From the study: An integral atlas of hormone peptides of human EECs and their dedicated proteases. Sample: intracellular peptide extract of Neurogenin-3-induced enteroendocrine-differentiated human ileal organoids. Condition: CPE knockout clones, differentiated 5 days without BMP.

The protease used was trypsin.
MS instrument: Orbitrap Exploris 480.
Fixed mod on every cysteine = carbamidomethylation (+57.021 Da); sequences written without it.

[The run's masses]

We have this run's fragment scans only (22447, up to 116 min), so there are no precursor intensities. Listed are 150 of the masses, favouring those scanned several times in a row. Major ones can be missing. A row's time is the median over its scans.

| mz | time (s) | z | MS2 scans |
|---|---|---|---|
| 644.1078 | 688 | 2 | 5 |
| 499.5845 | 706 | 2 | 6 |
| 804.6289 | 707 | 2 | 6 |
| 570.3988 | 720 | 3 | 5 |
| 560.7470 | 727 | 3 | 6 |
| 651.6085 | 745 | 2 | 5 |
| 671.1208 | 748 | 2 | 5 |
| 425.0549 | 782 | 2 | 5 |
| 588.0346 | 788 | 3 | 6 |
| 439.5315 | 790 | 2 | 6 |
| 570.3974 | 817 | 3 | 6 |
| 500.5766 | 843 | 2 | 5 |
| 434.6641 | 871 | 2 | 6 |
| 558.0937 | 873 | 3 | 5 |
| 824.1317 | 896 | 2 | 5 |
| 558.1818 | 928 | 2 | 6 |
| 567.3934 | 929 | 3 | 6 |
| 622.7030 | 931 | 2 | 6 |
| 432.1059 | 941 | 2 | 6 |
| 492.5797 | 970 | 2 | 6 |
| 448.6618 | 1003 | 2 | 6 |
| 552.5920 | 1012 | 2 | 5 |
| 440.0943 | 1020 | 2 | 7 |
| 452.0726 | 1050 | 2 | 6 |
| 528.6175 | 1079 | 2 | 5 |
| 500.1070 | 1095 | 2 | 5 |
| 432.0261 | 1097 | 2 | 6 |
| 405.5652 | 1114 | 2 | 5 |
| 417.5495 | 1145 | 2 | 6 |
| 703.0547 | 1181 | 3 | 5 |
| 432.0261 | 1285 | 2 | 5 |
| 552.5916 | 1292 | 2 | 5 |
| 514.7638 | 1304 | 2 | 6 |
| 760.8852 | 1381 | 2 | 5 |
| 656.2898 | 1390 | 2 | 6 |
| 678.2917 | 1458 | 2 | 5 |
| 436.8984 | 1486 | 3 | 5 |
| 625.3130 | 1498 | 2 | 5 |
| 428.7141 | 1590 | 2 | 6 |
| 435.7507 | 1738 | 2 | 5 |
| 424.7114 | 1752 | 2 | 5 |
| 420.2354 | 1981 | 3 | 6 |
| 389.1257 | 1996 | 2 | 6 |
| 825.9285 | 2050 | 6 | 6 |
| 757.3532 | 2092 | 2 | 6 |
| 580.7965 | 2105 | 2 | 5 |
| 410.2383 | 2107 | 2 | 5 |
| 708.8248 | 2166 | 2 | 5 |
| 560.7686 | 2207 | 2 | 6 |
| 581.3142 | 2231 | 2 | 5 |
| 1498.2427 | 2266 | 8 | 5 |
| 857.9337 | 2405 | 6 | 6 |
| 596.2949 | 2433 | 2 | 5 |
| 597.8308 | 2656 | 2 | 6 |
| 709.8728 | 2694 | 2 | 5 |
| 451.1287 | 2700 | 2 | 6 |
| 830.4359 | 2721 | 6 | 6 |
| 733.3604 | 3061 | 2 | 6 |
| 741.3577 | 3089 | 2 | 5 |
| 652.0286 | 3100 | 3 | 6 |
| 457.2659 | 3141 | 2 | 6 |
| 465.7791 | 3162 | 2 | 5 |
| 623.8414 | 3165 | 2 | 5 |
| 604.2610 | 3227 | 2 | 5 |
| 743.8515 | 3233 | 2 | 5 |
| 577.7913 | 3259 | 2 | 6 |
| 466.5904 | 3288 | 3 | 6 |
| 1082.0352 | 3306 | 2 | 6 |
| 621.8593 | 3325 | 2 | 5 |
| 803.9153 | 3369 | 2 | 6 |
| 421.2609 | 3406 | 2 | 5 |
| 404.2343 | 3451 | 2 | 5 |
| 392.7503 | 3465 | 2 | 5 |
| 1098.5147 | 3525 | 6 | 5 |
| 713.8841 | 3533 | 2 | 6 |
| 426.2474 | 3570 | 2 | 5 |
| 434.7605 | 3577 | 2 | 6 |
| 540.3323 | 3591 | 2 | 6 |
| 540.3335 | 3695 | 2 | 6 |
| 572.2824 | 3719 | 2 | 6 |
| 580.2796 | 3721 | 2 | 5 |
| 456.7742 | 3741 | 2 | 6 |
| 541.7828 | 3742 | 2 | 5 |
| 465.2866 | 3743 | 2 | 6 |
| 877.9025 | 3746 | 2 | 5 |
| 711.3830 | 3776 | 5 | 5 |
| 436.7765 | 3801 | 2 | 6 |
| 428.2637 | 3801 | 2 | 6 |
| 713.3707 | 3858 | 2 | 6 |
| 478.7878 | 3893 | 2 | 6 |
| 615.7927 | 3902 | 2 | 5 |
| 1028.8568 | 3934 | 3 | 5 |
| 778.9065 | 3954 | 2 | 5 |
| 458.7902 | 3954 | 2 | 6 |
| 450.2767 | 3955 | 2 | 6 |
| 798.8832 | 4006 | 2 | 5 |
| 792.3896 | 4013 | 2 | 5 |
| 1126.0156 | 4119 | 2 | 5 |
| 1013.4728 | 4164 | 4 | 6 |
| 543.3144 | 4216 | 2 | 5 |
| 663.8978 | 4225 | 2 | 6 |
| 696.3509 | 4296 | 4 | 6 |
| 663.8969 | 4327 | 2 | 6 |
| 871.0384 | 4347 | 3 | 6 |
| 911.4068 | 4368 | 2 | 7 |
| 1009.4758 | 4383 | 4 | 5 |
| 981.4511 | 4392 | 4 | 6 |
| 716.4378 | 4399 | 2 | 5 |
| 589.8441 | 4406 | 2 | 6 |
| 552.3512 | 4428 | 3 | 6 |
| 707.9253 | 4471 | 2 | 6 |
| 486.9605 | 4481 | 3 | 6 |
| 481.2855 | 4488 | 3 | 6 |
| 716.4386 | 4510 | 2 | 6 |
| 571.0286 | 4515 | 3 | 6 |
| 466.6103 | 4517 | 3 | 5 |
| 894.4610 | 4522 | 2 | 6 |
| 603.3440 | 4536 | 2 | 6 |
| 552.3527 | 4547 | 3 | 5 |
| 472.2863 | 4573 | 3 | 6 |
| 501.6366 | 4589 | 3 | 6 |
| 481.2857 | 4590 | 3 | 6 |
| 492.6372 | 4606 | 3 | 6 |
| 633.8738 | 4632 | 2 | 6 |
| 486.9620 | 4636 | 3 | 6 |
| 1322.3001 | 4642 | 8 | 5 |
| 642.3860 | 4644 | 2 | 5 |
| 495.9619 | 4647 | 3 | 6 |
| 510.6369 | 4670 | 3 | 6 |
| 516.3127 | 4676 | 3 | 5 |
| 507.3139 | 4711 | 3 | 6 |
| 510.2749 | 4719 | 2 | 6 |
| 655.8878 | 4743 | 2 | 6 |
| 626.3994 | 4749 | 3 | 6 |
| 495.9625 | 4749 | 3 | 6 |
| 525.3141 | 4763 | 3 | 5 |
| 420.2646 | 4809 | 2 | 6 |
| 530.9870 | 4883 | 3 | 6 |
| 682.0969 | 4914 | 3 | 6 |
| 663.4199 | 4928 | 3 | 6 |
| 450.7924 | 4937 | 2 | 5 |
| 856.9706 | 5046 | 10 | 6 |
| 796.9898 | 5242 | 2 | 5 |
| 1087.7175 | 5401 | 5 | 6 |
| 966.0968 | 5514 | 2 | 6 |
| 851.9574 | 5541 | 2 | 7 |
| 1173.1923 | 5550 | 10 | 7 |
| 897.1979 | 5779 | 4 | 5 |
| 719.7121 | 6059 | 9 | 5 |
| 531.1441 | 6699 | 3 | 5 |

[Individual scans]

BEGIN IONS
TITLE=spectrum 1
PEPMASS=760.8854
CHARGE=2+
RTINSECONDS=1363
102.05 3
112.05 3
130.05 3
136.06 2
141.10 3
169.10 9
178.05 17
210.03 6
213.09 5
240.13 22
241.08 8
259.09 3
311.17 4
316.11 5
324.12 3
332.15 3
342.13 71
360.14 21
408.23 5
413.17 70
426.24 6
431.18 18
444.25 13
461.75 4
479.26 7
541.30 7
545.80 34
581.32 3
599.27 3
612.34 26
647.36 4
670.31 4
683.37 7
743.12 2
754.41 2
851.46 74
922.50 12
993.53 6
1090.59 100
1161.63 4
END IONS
Sequences that fit:
1. (ac)-SETAPAAPAAAPPAEK, 99%
Fragment annotation:
  102.05 a1
  130.05 b1
  141.10 AP-28 internal
  169.10 AP internal
  240.13 APA internal
  241.08 b2-18
  259.09 b2
  311.17 APAA internal
  332.15 a3
  342.13 b3-18
  360.14 b3
  408.23 PAAPA internal
  413.17 b4-18
  426.24 y9(2+)
  431.18 b4
  444.25 y4
  461.75 y10(2+)
  479.26 PAAPAA internal
  541.30 y5
  545.80 y12(2+)
  581.32 y13(2+)
  599.27 b6
  612.34 y6
  670.31 b7
  683.37 y7
  754.41 y8
  851.46 y9
  922.50 y10
  993.53 y11
  1090.59 y12
  1161.63 y13

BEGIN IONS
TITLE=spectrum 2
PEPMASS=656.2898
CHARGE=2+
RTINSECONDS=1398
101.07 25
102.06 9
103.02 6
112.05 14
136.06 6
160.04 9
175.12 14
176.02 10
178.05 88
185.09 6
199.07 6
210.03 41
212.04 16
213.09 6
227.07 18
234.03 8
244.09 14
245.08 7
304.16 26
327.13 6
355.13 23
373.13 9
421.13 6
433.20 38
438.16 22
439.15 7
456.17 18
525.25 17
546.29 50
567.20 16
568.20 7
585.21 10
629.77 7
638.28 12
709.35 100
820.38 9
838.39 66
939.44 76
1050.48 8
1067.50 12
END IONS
Sequences that fit:
1. EDQTEYLEER, 99%
Fragment annotation:
  101.07 imm. Q
  102.06 a1
  175.12 y1
  227.07 b2-18
  244.09 DQ internal
  245.08 b2
  304.16 y2
  355.13 b3-18
  373.13 b3
  433.20 y3
  456.17 b4-18
  525.25 y8-18(2+)
  546.29 y4
  585.21 b5-18
  709.35 y5
  820.38 y6-18
  838.39 y6
  939.44 y7
  1050.48 y8-17
  1067.50 y8

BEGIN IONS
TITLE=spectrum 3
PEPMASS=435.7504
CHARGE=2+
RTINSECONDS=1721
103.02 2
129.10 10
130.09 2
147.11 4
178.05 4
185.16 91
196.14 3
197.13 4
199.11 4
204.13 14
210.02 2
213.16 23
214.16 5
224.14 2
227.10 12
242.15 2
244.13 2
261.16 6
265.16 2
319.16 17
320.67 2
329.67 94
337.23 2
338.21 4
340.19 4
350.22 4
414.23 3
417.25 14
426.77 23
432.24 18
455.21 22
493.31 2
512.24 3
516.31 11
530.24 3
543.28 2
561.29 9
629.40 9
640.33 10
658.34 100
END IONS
Sequences that fit:
1. VIPELN(deam)GK, 99%
Fragment annotation:
  129.10 y1-18
  130.09 y1-17
  147.11 y1
  185.16 a2
  199.11 PE-28 internal
  204.13 y2
  213.16 b2
  227.10 PE internal
  319.16 y3
  320.67 y6-18(2+)
  329.67 y6(2+)
  340.19 IPE internal
  414.23 y4-18
  432.24 y4
  455.21 PELN(deam) internal
  512.24 PELN(deam)G internal
  543.28 y5-18
  561.29 y5
  640.33 y6-18
  658.34 y6

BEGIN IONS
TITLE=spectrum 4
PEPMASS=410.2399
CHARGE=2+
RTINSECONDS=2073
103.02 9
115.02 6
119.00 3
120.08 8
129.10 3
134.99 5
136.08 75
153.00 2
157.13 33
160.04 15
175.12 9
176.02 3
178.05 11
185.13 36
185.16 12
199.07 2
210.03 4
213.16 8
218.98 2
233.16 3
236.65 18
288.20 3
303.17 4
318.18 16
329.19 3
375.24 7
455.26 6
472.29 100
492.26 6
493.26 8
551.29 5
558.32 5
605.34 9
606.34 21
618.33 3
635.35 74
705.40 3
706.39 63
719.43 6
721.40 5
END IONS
Sequences that fit:
1. IAYPSLR, 99%
Fragment annotation:
  136.08 imm. Y
  157.13 a2
  175.12 y1
  185.13 b2
  236.65 y4(2+)
  288.20 y2
  318.18 y5(2+)
  375.24 y3
  455.26 y4-17
  472.29 y4
  618.33 y5-17
  635.35 y5
  706.39 y6

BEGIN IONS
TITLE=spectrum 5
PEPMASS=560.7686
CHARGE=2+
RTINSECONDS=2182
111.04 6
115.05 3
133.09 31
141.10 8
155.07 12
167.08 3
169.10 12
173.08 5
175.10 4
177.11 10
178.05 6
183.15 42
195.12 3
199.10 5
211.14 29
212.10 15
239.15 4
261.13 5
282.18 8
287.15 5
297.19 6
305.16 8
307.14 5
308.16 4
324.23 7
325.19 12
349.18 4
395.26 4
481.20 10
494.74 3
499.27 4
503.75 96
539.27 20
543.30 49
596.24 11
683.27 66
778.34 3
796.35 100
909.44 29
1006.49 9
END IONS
Sequences that fit:
1. (carb)-APILSDSSCK, 85%
Fragment annotation:
  115.05 b1
  183.15 PI-28 internal
  211.14 PI internal
  212.10 b2
  297.19 a3
  307.14 y2
  324.23 PIL internal
  325.19 b3
  481.20 y4
  494.74 y9-18(2+)
  503.75 y9(2+)
  596.24 y5
  683.27 y6
  778.34 y7-18
  796.35 y7
  909.44 y8
  1006.49 y9

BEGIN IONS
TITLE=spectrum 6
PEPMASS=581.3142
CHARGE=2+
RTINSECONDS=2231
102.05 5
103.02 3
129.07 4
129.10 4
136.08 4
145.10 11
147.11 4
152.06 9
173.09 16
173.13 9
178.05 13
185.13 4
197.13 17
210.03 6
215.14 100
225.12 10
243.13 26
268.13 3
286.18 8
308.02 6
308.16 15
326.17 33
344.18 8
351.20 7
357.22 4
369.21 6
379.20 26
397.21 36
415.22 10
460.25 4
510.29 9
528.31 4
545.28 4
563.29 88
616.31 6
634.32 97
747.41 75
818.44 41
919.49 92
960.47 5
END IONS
Sequences that fit:
1. EITALAPSTMK, 99%
Fragment annotation:
  102.05 a1
  129.10 y1-18
  145.10 TA-28 internal
  147.11 y1
  173.09 TA internal
  185.13 AL internal
  215.14 a2
  225.12 b2-18
  243.13 b2
  286.18 ITA internal
  326.17 b3-18
  344.18 b3
  369.21 LAPS internal
  379.20 y3
  397.21 b4-18
  415.22 b4
  460.25 y9(2+)
  510.29 b5-18
  528.31 b5
  545.28 y5-18
  563.29 y5
  616.31 y6-18
  634.32 y6
  747.41 y7
  818.44 y8
  919.49 y9

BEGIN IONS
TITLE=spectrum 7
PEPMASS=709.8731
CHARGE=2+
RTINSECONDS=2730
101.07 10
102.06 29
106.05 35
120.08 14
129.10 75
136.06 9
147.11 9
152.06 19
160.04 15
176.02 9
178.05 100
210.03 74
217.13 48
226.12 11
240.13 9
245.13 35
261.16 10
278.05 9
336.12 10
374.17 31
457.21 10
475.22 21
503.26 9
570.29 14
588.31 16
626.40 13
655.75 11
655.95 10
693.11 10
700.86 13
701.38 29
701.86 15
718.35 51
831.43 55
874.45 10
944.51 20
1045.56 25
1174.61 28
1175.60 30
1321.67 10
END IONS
Sequences that fit:
1. PFETLLSQNQGGK, 99%
Fragment annotation:
  101.07 imm. Q
  102.06 imm. E
  120.08 imm. F
  129.10 y1-18
  147.11 y1
  217.13 a2
  245.13 b2
  261.16 y3
  374.17 b3
  457.21 b4-18
  475.22 b4
  503.26 y5
  570.29 b5-18
  588.31 b5
  700.86 prec-18(2+)
  718.35 y7
  831.43 y8
  944.51 y9
  1045.56 y10
  1174.61 y11
  1175.60 y11 isotope
  1321.67 y12

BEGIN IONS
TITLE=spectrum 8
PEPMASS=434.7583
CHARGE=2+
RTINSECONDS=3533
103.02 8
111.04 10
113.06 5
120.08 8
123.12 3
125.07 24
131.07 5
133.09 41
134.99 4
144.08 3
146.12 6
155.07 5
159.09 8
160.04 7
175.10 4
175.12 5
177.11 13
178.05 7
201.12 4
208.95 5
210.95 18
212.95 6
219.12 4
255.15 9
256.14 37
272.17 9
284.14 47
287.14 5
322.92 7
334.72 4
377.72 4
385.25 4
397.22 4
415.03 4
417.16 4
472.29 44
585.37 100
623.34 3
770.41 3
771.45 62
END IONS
Sequences that fit:
1. PWISLPR, 99%
Fragment annotation:
  159.09 imm. W
  175.12 y1
  201.12 IS internal
  255.15 y2-17
  256.14 a2
  272.17 y2
  284.14 b2
  377.72 y6-17(2+)
  385.25 y3
  397.22 b3
  472.29 y4
  585.37 y5
  771.45 y6

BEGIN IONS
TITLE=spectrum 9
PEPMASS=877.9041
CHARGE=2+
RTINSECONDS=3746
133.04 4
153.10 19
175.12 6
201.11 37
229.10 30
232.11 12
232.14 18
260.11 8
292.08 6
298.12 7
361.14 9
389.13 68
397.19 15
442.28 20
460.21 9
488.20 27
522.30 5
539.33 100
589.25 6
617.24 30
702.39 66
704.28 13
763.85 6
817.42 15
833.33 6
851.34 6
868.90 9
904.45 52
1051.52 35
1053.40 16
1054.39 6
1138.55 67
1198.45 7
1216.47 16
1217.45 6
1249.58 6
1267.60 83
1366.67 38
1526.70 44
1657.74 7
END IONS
Sequences that fit:
1. PMCVESFSDYPPLGR, 99%
Fragment annotation:
  133.04 imm. C(cam)
  175.12 y1
  201.11 a2
  229.10 b2
  232.11 CV-28 internal
  232.14 y2
  260.11 CV internal
  292.08 MC internal
  361.14 a3
  389.13 b3
  442.28 y4
  460.21 a4
  488.20 b4
  522.30 y5-17
  539.33 y5
  589.25 a5
  617.24 b5
  702.39 y6
  704.28 b6
  763.85 y13(2+)
  817.42 y7
  833.33 b7-18
  851.34 b7
  868.90 prec-18(2+)
  904.45 y8
  1051.52 y9
  1053.40 b9
  1138.55 y10
  1198.45 b10-18
  1216.47 b10
  1249.58 y11-18
  1267.60 y11
  1366.67 y12
  1526.70 y13
  1657.74 y14

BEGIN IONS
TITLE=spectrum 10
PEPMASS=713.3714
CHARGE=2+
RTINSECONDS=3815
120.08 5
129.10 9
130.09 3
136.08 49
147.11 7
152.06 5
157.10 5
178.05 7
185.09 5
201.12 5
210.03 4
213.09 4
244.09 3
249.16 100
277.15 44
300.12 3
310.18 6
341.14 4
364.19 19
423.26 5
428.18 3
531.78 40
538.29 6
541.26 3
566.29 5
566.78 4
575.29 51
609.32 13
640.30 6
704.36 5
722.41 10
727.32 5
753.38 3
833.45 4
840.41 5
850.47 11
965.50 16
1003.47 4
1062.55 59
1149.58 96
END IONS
Sequences that fit:
1. YISPDQLADLYK, 99%
Fragment annotation:
  129.10 y1-18
  130.09 y1-17
  136.08 imm. Y
  147.11 y1
  157.10 SP-28 internal
  185.09 SP internal
  201.12 IS internal
  213.09 PD internal
  244.09 DQ internal
  249.16 a2
  277.15 b2
  300.12 SPD internal
  310.18 y2
  341.14 PDQ internal
  364.19 b3
  423.26 y3
  428.18 SPDQ internal
  531.78 y9(2+)
  538.29 y4
  566.29 y10-18(2+)
  566.78 y10-17(2+)
  575.29 y10(2+)
  609.32 y5
  640.30 PDQLAD internal
  704.36 prec-18(2+)
  722.41 y6
  833.45 y7-17
  850.47 y7
  965.50 y8
  1003.47 b9
  1062.55 y9
  1149.58 y10

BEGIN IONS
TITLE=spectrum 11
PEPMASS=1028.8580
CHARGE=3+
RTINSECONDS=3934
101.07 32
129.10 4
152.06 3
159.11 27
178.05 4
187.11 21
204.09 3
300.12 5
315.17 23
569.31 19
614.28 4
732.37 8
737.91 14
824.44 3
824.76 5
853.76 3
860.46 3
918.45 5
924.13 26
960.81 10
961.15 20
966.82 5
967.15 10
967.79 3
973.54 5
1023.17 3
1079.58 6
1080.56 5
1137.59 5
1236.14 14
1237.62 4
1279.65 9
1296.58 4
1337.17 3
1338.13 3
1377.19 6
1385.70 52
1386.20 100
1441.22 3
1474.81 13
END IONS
Sequences that fit:
1. SVQPDSPTDVNQENVPSFGILKYPPRAE, 90%
Fragment annotation:
  101.07 imm. Q
  159.11 a2
  187.11 b2
  300.12 PDS internal
  315.17 b3
  569.31 y5
  614.28 b6
  732.37 y6
  737.91 y13(2+)
  860.46 y7
  924.13 y25(3+)
  966.82 y26(3+)
  967.15 y26(3+) isotope
  1023.17 prec-17(3+)
  1079.58 y19(2+)
  1236.14 y22(2+)
  1279.65 y23(2+)
  1337.17 y24(2+)
  1377.19 y25-17(2+)
  1385.70 y25(2+)
  1386.20 y25(2+) isotope
  1441.22 y26-17(2+)
  1474.81 y13

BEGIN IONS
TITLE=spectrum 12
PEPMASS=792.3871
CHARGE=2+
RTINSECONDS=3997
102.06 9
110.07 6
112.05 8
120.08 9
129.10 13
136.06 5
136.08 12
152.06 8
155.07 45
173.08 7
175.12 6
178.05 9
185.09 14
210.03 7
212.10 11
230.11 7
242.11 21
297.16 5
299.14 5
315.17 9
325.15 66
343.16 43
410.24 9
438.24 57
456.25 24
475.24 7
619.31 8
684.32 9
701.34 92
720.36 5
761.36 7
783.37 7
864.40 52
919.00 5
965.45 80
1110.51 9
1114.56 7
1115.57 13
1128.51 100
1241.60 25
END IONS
Sequences that fit:
1. (ac)-AAGTLYTYPENWR, 99%
Fragment annotation:
  102.06 imm. E
  136.08 imm. Y
  175.12 y1
  185.09 b2
  212.10 AGT-18 internal
  230.11 AGT internal
  242.11 b3
  315.17 a4
  325.15 b4-18
  343.16 b4
  438.24 b5-18
  456.25 b5
  475.24 y3
  619.31 b6
  701.34 y5
  720.36 b7
  783.37 prec-18(2+)
  864.40 y6
  965.45 y7
  1110.51 y8-18
  1128.51 y8
  1241.60 y9

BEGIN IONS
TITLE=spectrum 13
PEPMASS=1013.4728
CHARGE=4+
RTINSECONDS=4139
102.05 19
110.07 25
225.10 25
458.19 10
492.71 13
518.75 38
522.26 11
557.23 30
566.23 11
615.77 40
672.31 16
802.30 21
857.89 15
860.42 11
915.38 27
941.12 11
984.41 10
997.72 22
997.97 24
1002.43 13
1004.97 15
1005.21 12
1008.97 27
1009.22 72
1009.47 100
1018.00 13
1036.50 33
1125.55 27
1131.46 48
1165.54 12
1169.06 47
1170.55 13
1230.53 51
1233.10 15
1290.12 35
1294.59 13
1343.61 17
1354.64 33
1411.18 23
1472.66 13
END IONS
Sequences that fit:
1. HSGFEDELSEVLENQSSQAELKEAVEEPSSKDVM(ox)EK, 90%
Fragment annotation:
  102.05 imm. E
  110.07 imm. H
  225.10 b2
  458.19 b8(2+)
  492.71 b9-18(2+)
  518.75 y9(2+)
  522.26 y4
  557.23 b10-18(2+)
  566.23 b10(2+)
  615.77 b11(2+)
  672.31 b12(2+)
  802.30 b7
  857.89 b15(2+)
  860.42 y23(3+)
  915.38 b8
  941.12 y25(3+)
  984.41 b9-18
  1008.97 prec-18(4+)
  1009.22 prec-17(4+)
  1009.47 prec-17(4+) isotope
  1018.00 y18(2+)
  1036.50 y9
  1125.55 y20(2+)
  1131.46 b10
  1165.54 y10
  1169.06 y21(2+)
  1230.53 b11
  1233.10 y22(2+)
  1290.12 y23(2+)
  1294.59 y11
  1343.61 b12
  1354.64 y24(2+)
  1411.18 y25(2+)
  1472.66 b13

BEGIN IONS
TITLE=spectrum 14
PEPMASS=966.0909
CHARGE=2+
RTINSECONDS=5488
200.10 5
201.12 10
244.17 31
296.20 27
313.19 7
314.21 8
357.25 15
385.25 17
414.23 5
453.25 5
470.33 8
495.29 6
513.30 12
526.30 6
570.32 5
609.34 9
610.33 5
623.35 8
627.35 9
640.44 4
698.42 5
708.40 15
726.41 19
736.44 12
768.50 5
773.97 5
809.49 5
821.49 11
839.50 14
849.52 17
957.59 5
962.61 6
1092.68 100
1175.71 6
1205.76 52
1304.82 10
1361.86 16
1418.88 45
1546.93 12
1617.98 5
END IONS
Sequences that fit:
1. VTIAQGGVLPNIQAVLLPK, 99%
Fragment annotation:
  200.10 AQ internal
  201.12 b2
  244.17 y2
  296.20 b3-18
  313.19 IAQ internal
  314.21 b3
  357.25 y3
  385.25 b4
  414.23 TIAQ internal
  453.25 PNIQ internal
  470.33 y4
  495.29 b5-18
  513.30 b5
  570.32 b6
  609.34 b7-18
  623.35 PNIQAV internal
  627.35 b7
  640.44 y6
  698.42 a8
  708.40 b8-18
  726.41 b8
  768.50 y7
  773.97 y15(2+)
  809.49 y16(2+)
  821.49 b9-18
  839.50 b9
  1092.68 y10
  1205.76 y11
  1304.82 y12
  1361.86 y13
  1418.88 y14
  1546.93 y15
  1617.98 y16

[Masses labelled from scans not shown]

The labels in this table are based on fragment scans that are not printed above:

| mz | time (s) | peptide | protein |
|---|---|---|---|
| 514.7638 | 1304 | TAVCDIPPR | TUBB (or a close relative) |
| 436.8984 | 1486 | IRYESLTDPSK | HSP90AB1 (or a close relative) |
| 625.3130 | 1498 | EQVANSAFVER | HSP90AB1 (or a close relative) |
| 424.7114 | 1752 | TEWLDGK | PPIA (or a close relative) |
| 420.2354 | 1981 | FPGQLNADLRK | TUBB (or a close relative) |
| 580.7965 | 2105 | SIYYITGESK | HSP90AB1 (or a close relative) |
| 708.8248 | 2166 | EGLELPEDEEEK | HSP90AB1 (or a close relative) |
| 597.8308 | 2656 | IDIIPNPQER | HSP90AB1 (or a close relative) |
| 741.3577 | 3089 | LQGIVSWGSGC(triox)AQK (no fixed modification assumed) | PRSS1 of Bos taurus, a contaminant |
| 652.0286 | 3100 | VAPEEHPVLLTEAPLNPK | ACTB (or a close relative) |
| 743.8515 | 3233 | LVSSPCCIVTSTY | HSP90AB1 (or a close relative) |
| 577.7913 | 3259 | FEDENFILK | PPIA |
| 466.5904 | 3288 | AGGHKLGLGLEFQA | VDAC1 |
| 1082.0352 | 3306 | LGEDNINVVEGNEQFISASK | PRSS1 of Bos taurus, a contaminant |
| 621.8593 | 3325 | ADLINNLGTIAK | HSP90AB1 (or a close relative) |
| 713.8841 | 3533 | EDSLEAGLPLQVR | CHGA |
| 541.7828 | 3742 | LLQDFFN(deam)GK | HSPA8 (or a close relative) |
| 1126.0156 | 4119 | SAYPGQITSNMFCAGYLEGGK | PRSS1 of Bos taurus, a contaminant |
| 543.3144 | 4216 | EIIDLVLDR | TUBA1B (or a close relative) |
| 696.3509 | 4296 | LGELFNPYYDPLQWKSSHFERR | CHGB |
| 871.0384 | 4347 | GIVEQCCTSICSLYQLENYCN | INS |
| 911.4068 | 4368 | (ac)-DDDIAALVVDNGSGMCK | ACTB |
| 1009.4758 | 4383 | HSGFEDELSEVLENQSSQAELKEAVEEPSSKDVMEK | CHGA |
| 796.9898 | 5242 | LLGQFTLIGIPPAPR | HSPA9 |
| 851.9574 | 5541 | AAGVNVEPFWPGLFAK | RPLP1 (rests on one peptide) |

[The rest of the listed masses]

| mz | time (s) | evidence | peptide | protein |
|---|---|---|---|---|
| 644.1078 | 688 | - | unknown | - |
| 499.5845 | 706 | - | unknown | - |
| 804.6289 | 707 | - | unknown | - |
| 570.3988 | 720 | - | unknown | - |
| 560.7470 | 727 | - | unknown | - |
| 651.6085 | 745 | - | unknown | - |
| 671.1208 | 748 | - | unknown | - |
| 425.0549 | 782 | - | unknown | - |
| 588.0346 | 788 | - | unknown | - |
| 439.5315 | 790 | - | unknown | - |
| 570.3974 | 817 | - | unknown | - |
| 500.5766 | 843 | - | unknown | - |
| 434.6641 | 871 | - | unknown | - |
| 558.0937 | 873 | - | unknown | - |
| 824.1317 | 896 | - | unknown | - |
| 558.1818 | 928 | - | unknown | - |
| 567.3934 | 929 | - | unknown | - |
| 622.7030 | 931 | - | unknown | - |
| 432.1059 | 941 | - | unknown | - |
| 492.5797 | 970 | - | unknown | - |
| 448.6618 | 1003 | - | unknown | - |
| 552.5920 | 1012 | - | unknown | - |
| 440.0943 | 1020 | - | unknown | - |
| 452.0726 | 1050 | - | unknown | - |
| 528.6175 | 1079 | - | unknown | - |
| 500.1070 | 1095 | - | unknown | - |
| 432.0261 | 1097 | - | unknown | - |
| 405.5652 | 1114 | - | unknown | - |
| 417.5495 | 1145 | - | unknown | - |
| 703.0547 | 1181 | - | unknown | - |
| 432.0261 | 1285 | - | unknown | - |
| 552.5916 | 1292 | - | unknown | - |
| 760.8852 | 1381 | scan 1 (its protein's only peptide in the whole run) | (ac)-SETAPAAPAAAPPAEK | H1-2 (rests on one peptide) |
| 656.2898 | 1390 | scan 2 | EDQTEYLEER | HSP90AB1 (or a close relative) |
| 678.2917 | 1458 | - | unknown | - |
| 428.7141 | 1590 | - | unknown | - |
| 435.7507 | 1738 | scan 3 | VIPELN(deam)GK | GAPDH |
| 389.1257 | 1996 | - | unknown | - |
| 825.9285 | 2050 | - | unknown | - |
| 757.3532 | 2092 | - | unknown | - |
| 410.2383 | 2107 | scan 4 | IAYPSLR | MAGEA4 |
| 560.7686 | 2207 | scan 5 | (carb)-APILSDSSCK | PRSS1 of Bos taurus, a contaminant |
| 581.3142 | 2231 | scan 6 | EITALAPSTMK | ACTB (or a close relative) |
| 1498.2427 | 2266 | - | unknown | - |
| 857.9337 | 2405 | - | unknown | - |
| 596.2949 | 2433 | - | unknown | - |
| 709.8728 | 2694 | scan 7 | PFETLLSQNQGGK | GSTP1 |
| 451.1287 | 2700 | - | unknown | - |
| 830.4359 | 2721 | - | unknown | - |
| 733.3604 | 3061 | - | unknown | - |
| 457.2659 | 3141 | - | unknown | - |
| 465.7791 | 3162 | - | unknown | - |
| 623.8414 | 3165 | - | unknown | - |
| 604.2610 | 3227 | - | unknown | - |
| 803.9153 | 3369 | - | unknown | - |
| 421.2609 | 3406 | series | probably a PEG-type polymer or detergent, in a series with steps of C2H4O | - |
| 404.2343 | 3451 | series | probably a PEG-type polymer or detergent, in a series with steps of C2H4O | - |
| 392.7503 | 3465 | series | probably a PEG-type polymer or detergent, in a series with steps of C2H4O | - |
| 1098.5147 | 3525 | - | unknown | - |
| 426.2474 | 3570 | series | probably a PEG-type polymer or detergent, in a series with steps of C2H4O | - |
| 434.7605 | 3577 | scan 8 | PWISLPR | RPS4X (or a close relative) |
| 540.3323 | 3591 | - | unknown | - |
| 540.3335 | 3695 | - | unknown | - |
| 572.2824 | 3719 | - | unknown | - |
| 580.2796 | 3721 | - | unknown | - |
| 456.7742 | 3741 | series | probably a PEG-type polymer or detergent, in a series with steps of C2H4O | - |
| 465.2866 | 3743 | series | probably a PEG-type polymer or detergent, in a series with steps of C2H4O | - |
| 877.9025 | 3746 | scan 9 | PMCVESFSDYPPLGR | EEF1A1 (or a close relative) |
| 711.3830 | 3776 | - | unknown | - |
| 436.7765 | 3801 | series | probably a PEG-type polymer or detergent, in a series with steps of C2H4O | - |
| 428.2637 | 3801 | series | probably a PEG-type polymer or detergent, in a series with steps of C2H4O | - |
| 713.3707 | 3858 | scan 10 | YISPDQLADLYK | ENO1 |
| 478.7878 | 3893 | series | probably a PEG-type polymer or detergent, in a series with steps of C2H4O | - |
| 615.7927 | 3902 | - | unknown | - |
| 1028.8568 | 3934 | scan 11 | SVQPDSPTDVNQENVPSFGILKYPPRAE | TAC3 |
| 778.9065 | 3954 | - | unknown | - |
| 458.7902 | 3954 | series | probably a PEG-type polymer or detergent, in a series with steps of C2H4O | - |
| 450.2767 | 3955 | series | probably a PEG-type polymer or detergent, in a series with steps of C2H4O | - |
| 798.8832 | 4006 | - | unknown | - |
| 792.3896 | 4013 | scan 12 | (ac)-AAGTLYTYPENWR | EEF1G |
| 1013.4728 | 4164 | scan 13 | HSGFEDELSEVLENQSSQAELKEAVEEPSSKDVM(ox)EK | CHGA |
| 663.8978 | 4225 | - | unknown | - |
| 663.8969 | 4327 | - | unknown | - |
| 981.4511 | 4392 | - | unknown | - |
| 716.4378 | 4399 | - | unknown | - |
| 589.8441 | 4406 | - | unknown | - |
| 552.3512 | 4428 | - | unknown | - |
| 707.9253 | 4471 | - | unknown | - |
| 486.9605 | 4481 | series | probably a PEG-type polymer or detergent, in a series with steps of C2H4O | - |
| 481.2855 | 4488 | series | probably a PEG-type polymer or detergent, in a series with steps of C2H4O | - |
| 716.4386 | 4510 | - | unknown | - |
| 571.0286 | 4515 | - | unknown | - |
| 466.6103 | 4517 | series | probably a PEG-type polymer or detergent, in a series with steps of C2H4O | - |
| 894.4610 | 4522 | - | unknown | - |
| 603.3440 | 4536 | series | probably a PEG-type polymer or detergent, in a series with steps of C2H4O | - |
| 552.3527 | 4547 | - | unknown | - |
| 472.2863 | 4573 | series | probably a PEG-type polymer or detergent, in a series with steps of C2H4O | - |
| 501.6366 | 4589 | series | probably a PEG-type polymer or detergent, in a series with steps of C2H4O | - |
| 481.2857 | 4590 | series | probably a PEG-type polymer or detergent, in a series with steps of C2H4O | - |
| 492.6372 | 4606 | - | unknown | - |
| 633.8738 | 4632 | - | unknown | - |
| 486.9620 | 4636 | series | probably a PEG-type polymer or detergent, in a series with steps of C2H4O | - |
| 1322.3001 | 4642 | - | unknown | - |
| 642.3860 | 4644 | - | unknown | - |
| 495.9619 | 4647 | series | probably a PEG-type polymer or detergent, in a series with steps of C2H4O | - |
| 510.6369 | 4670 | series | probably a PEG-type polymer or detergent, in a series with steps of C2H4O | - |
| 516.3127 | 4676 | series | probably a PEG-type polymer or detergent, in a series with steps of C2H4O | - |
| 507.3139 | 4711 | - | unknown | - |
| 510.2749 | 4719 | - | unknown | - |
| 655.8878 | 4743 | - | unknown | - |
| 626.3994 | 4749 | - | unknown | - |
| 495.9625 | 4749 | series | probably a PEG-type polymer or detergent, in a series with steps of C2H4O | - |
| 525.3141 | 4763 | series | probably a PEG-type polymer or detergent, in a series with steps of C2H4O | - |
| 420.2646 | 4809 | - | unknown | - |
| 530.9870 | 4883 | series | probably a PEG-type polymer or detergent, in a series with steps of C2H4O | - |
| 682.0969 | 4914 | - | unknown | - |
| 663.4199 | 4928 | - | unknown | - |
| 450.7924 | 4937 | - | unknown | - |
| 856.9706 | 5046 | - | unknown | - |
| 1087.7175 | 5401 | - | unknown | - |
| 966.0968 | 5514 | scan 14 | VTIAQGGVLPNIQAVLLPK | H2AX (or a close relative) |
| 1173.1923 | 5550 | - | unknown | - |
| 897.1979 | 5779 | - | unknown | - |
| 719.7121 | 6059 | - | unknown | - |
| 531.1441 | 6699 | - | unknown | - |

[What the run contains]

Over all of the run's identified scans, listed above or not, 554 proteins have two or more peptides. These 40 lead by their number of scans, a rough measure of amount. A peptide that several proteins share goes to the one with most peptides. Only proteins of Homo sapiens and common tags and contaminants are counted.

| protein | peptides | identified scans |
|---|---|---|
| Heat shock protein HSP 90-beta (HSP90AB1, P08238) | 63 | 238 |
| Actin, cytoplasmic 1 (ACTB, P60709) | 49 | 145 |
| Serine protease 1 (PRSS1, P00760, Bos taurus), a common contaminant | 20 | 124 |
| Tubulin beta chain (TUBB, P07437) | 29 | 118 |
| Elongation factor 1-alpha 1 (EEF1A1, P68104) (or a close relative) | 29 | 105 |
| Chromogranin-A (CHGA, P10645) | 41 | 99 |
| Heat shock cognate 71 kDa protein (HSPA8, P11142) | 32 | 91 |
| Tubulin alpha-1B chain (TUBA1B, P68363) (or a close relative) | 30 | 87 |
| Alpha-enolase (ENO1, P06733) | 30 | 81 |
| Glyceraldehyde-3-phosphate dehydrogenase (GAPDH, P04406) | 31 | 77 |
| Elongation factor 2 (EEF2, P13639) | 31 | 73 |
| Pyruvate kinase PKM (PKM, P14618) | 29 | 70 |
| Alpha-actinin-1 (ACTN1, P12814) | 37 | 69 |
| Fatty acid synthase (FASN, P49327) | 44 | 62 |
| Heat shock protein HSP 90-alpha (HSP90AA1, P07900) | 23 | 56 |
| Annexin A2 (ANXA2, P07355) | 25 | 55 |
| Filamin-A (FLNA, P21333) | 44 | 54 |
| Endoplasmin (HSP90B1, P14625) | 30 | 53 |
| Epidermal growth factor receptor (EGFR, P00533) | 32 | 52 |
| Keratin, type II cytoskeletal 8 (KRT8, P05787) | 28 | 47 |
| 60 kDa heat shock protein, mitochondrial (HSPD1, P10809) | 24 | 45 |
| Heat shock 70 kDa protein 1A (HSPA1A, P0DMV8) | 22 | 45 |
| Peptidyl-prolyl cis-trans isomerase A (PPIA, P62937) | 10 | 45 |
| Endoplasmic reticulum chaperone BiP (HSPA5, P11021) | 19 | 44 |
| Keratin, type I cytoskeletal 18 (KRT18, P05783) | 25 | 43 |
| L-lactate dehydrogenase A chain (LDHA, P00338) | 18 | 43 |
| Ezrin (EZR, P15311) | 23 | 42 |
| Myosin-9 (MYH9, P35579) | 35 | 41 |
| Peroxiredoxin-1 (PRDX1, Q06830) | 15 | 40 |
| Protein disulfide-isomerase A3 (PDIA3, P30101) | 24 | 38 |
| Fructose-bisphosphate aldolase A (ALDOA, P04075) | 17 | 37 |
| 14-3-3 protein sigma (SFN, P31947) | 15 | 37 |
| Secretogranin-1 (CHGB, P05060) | 12 | 37 |
| Keratin, type II cytoskeletal 7 (KRT7, P08729) | 20 | 36 |
| Triosephosphate isomerase (TPI1, P60174) | 13 | 35 |
| Annexin A1 (ANXA1, P04083) | 19 | 32 |
| Plastin-2 (LCP1, P13796) | 21 | 31 |
| Phosphoglycerate kinase 1 (PGK1, P00558) | 16 | 31 |
| 14-3-3 protein zeta/delta (YWHAZ, P63104) | 12 | 31 |
| Sodium/potassium-transporting ATPase subunit alpha-1 (ATP1A1, P05023) | 19 | 30 |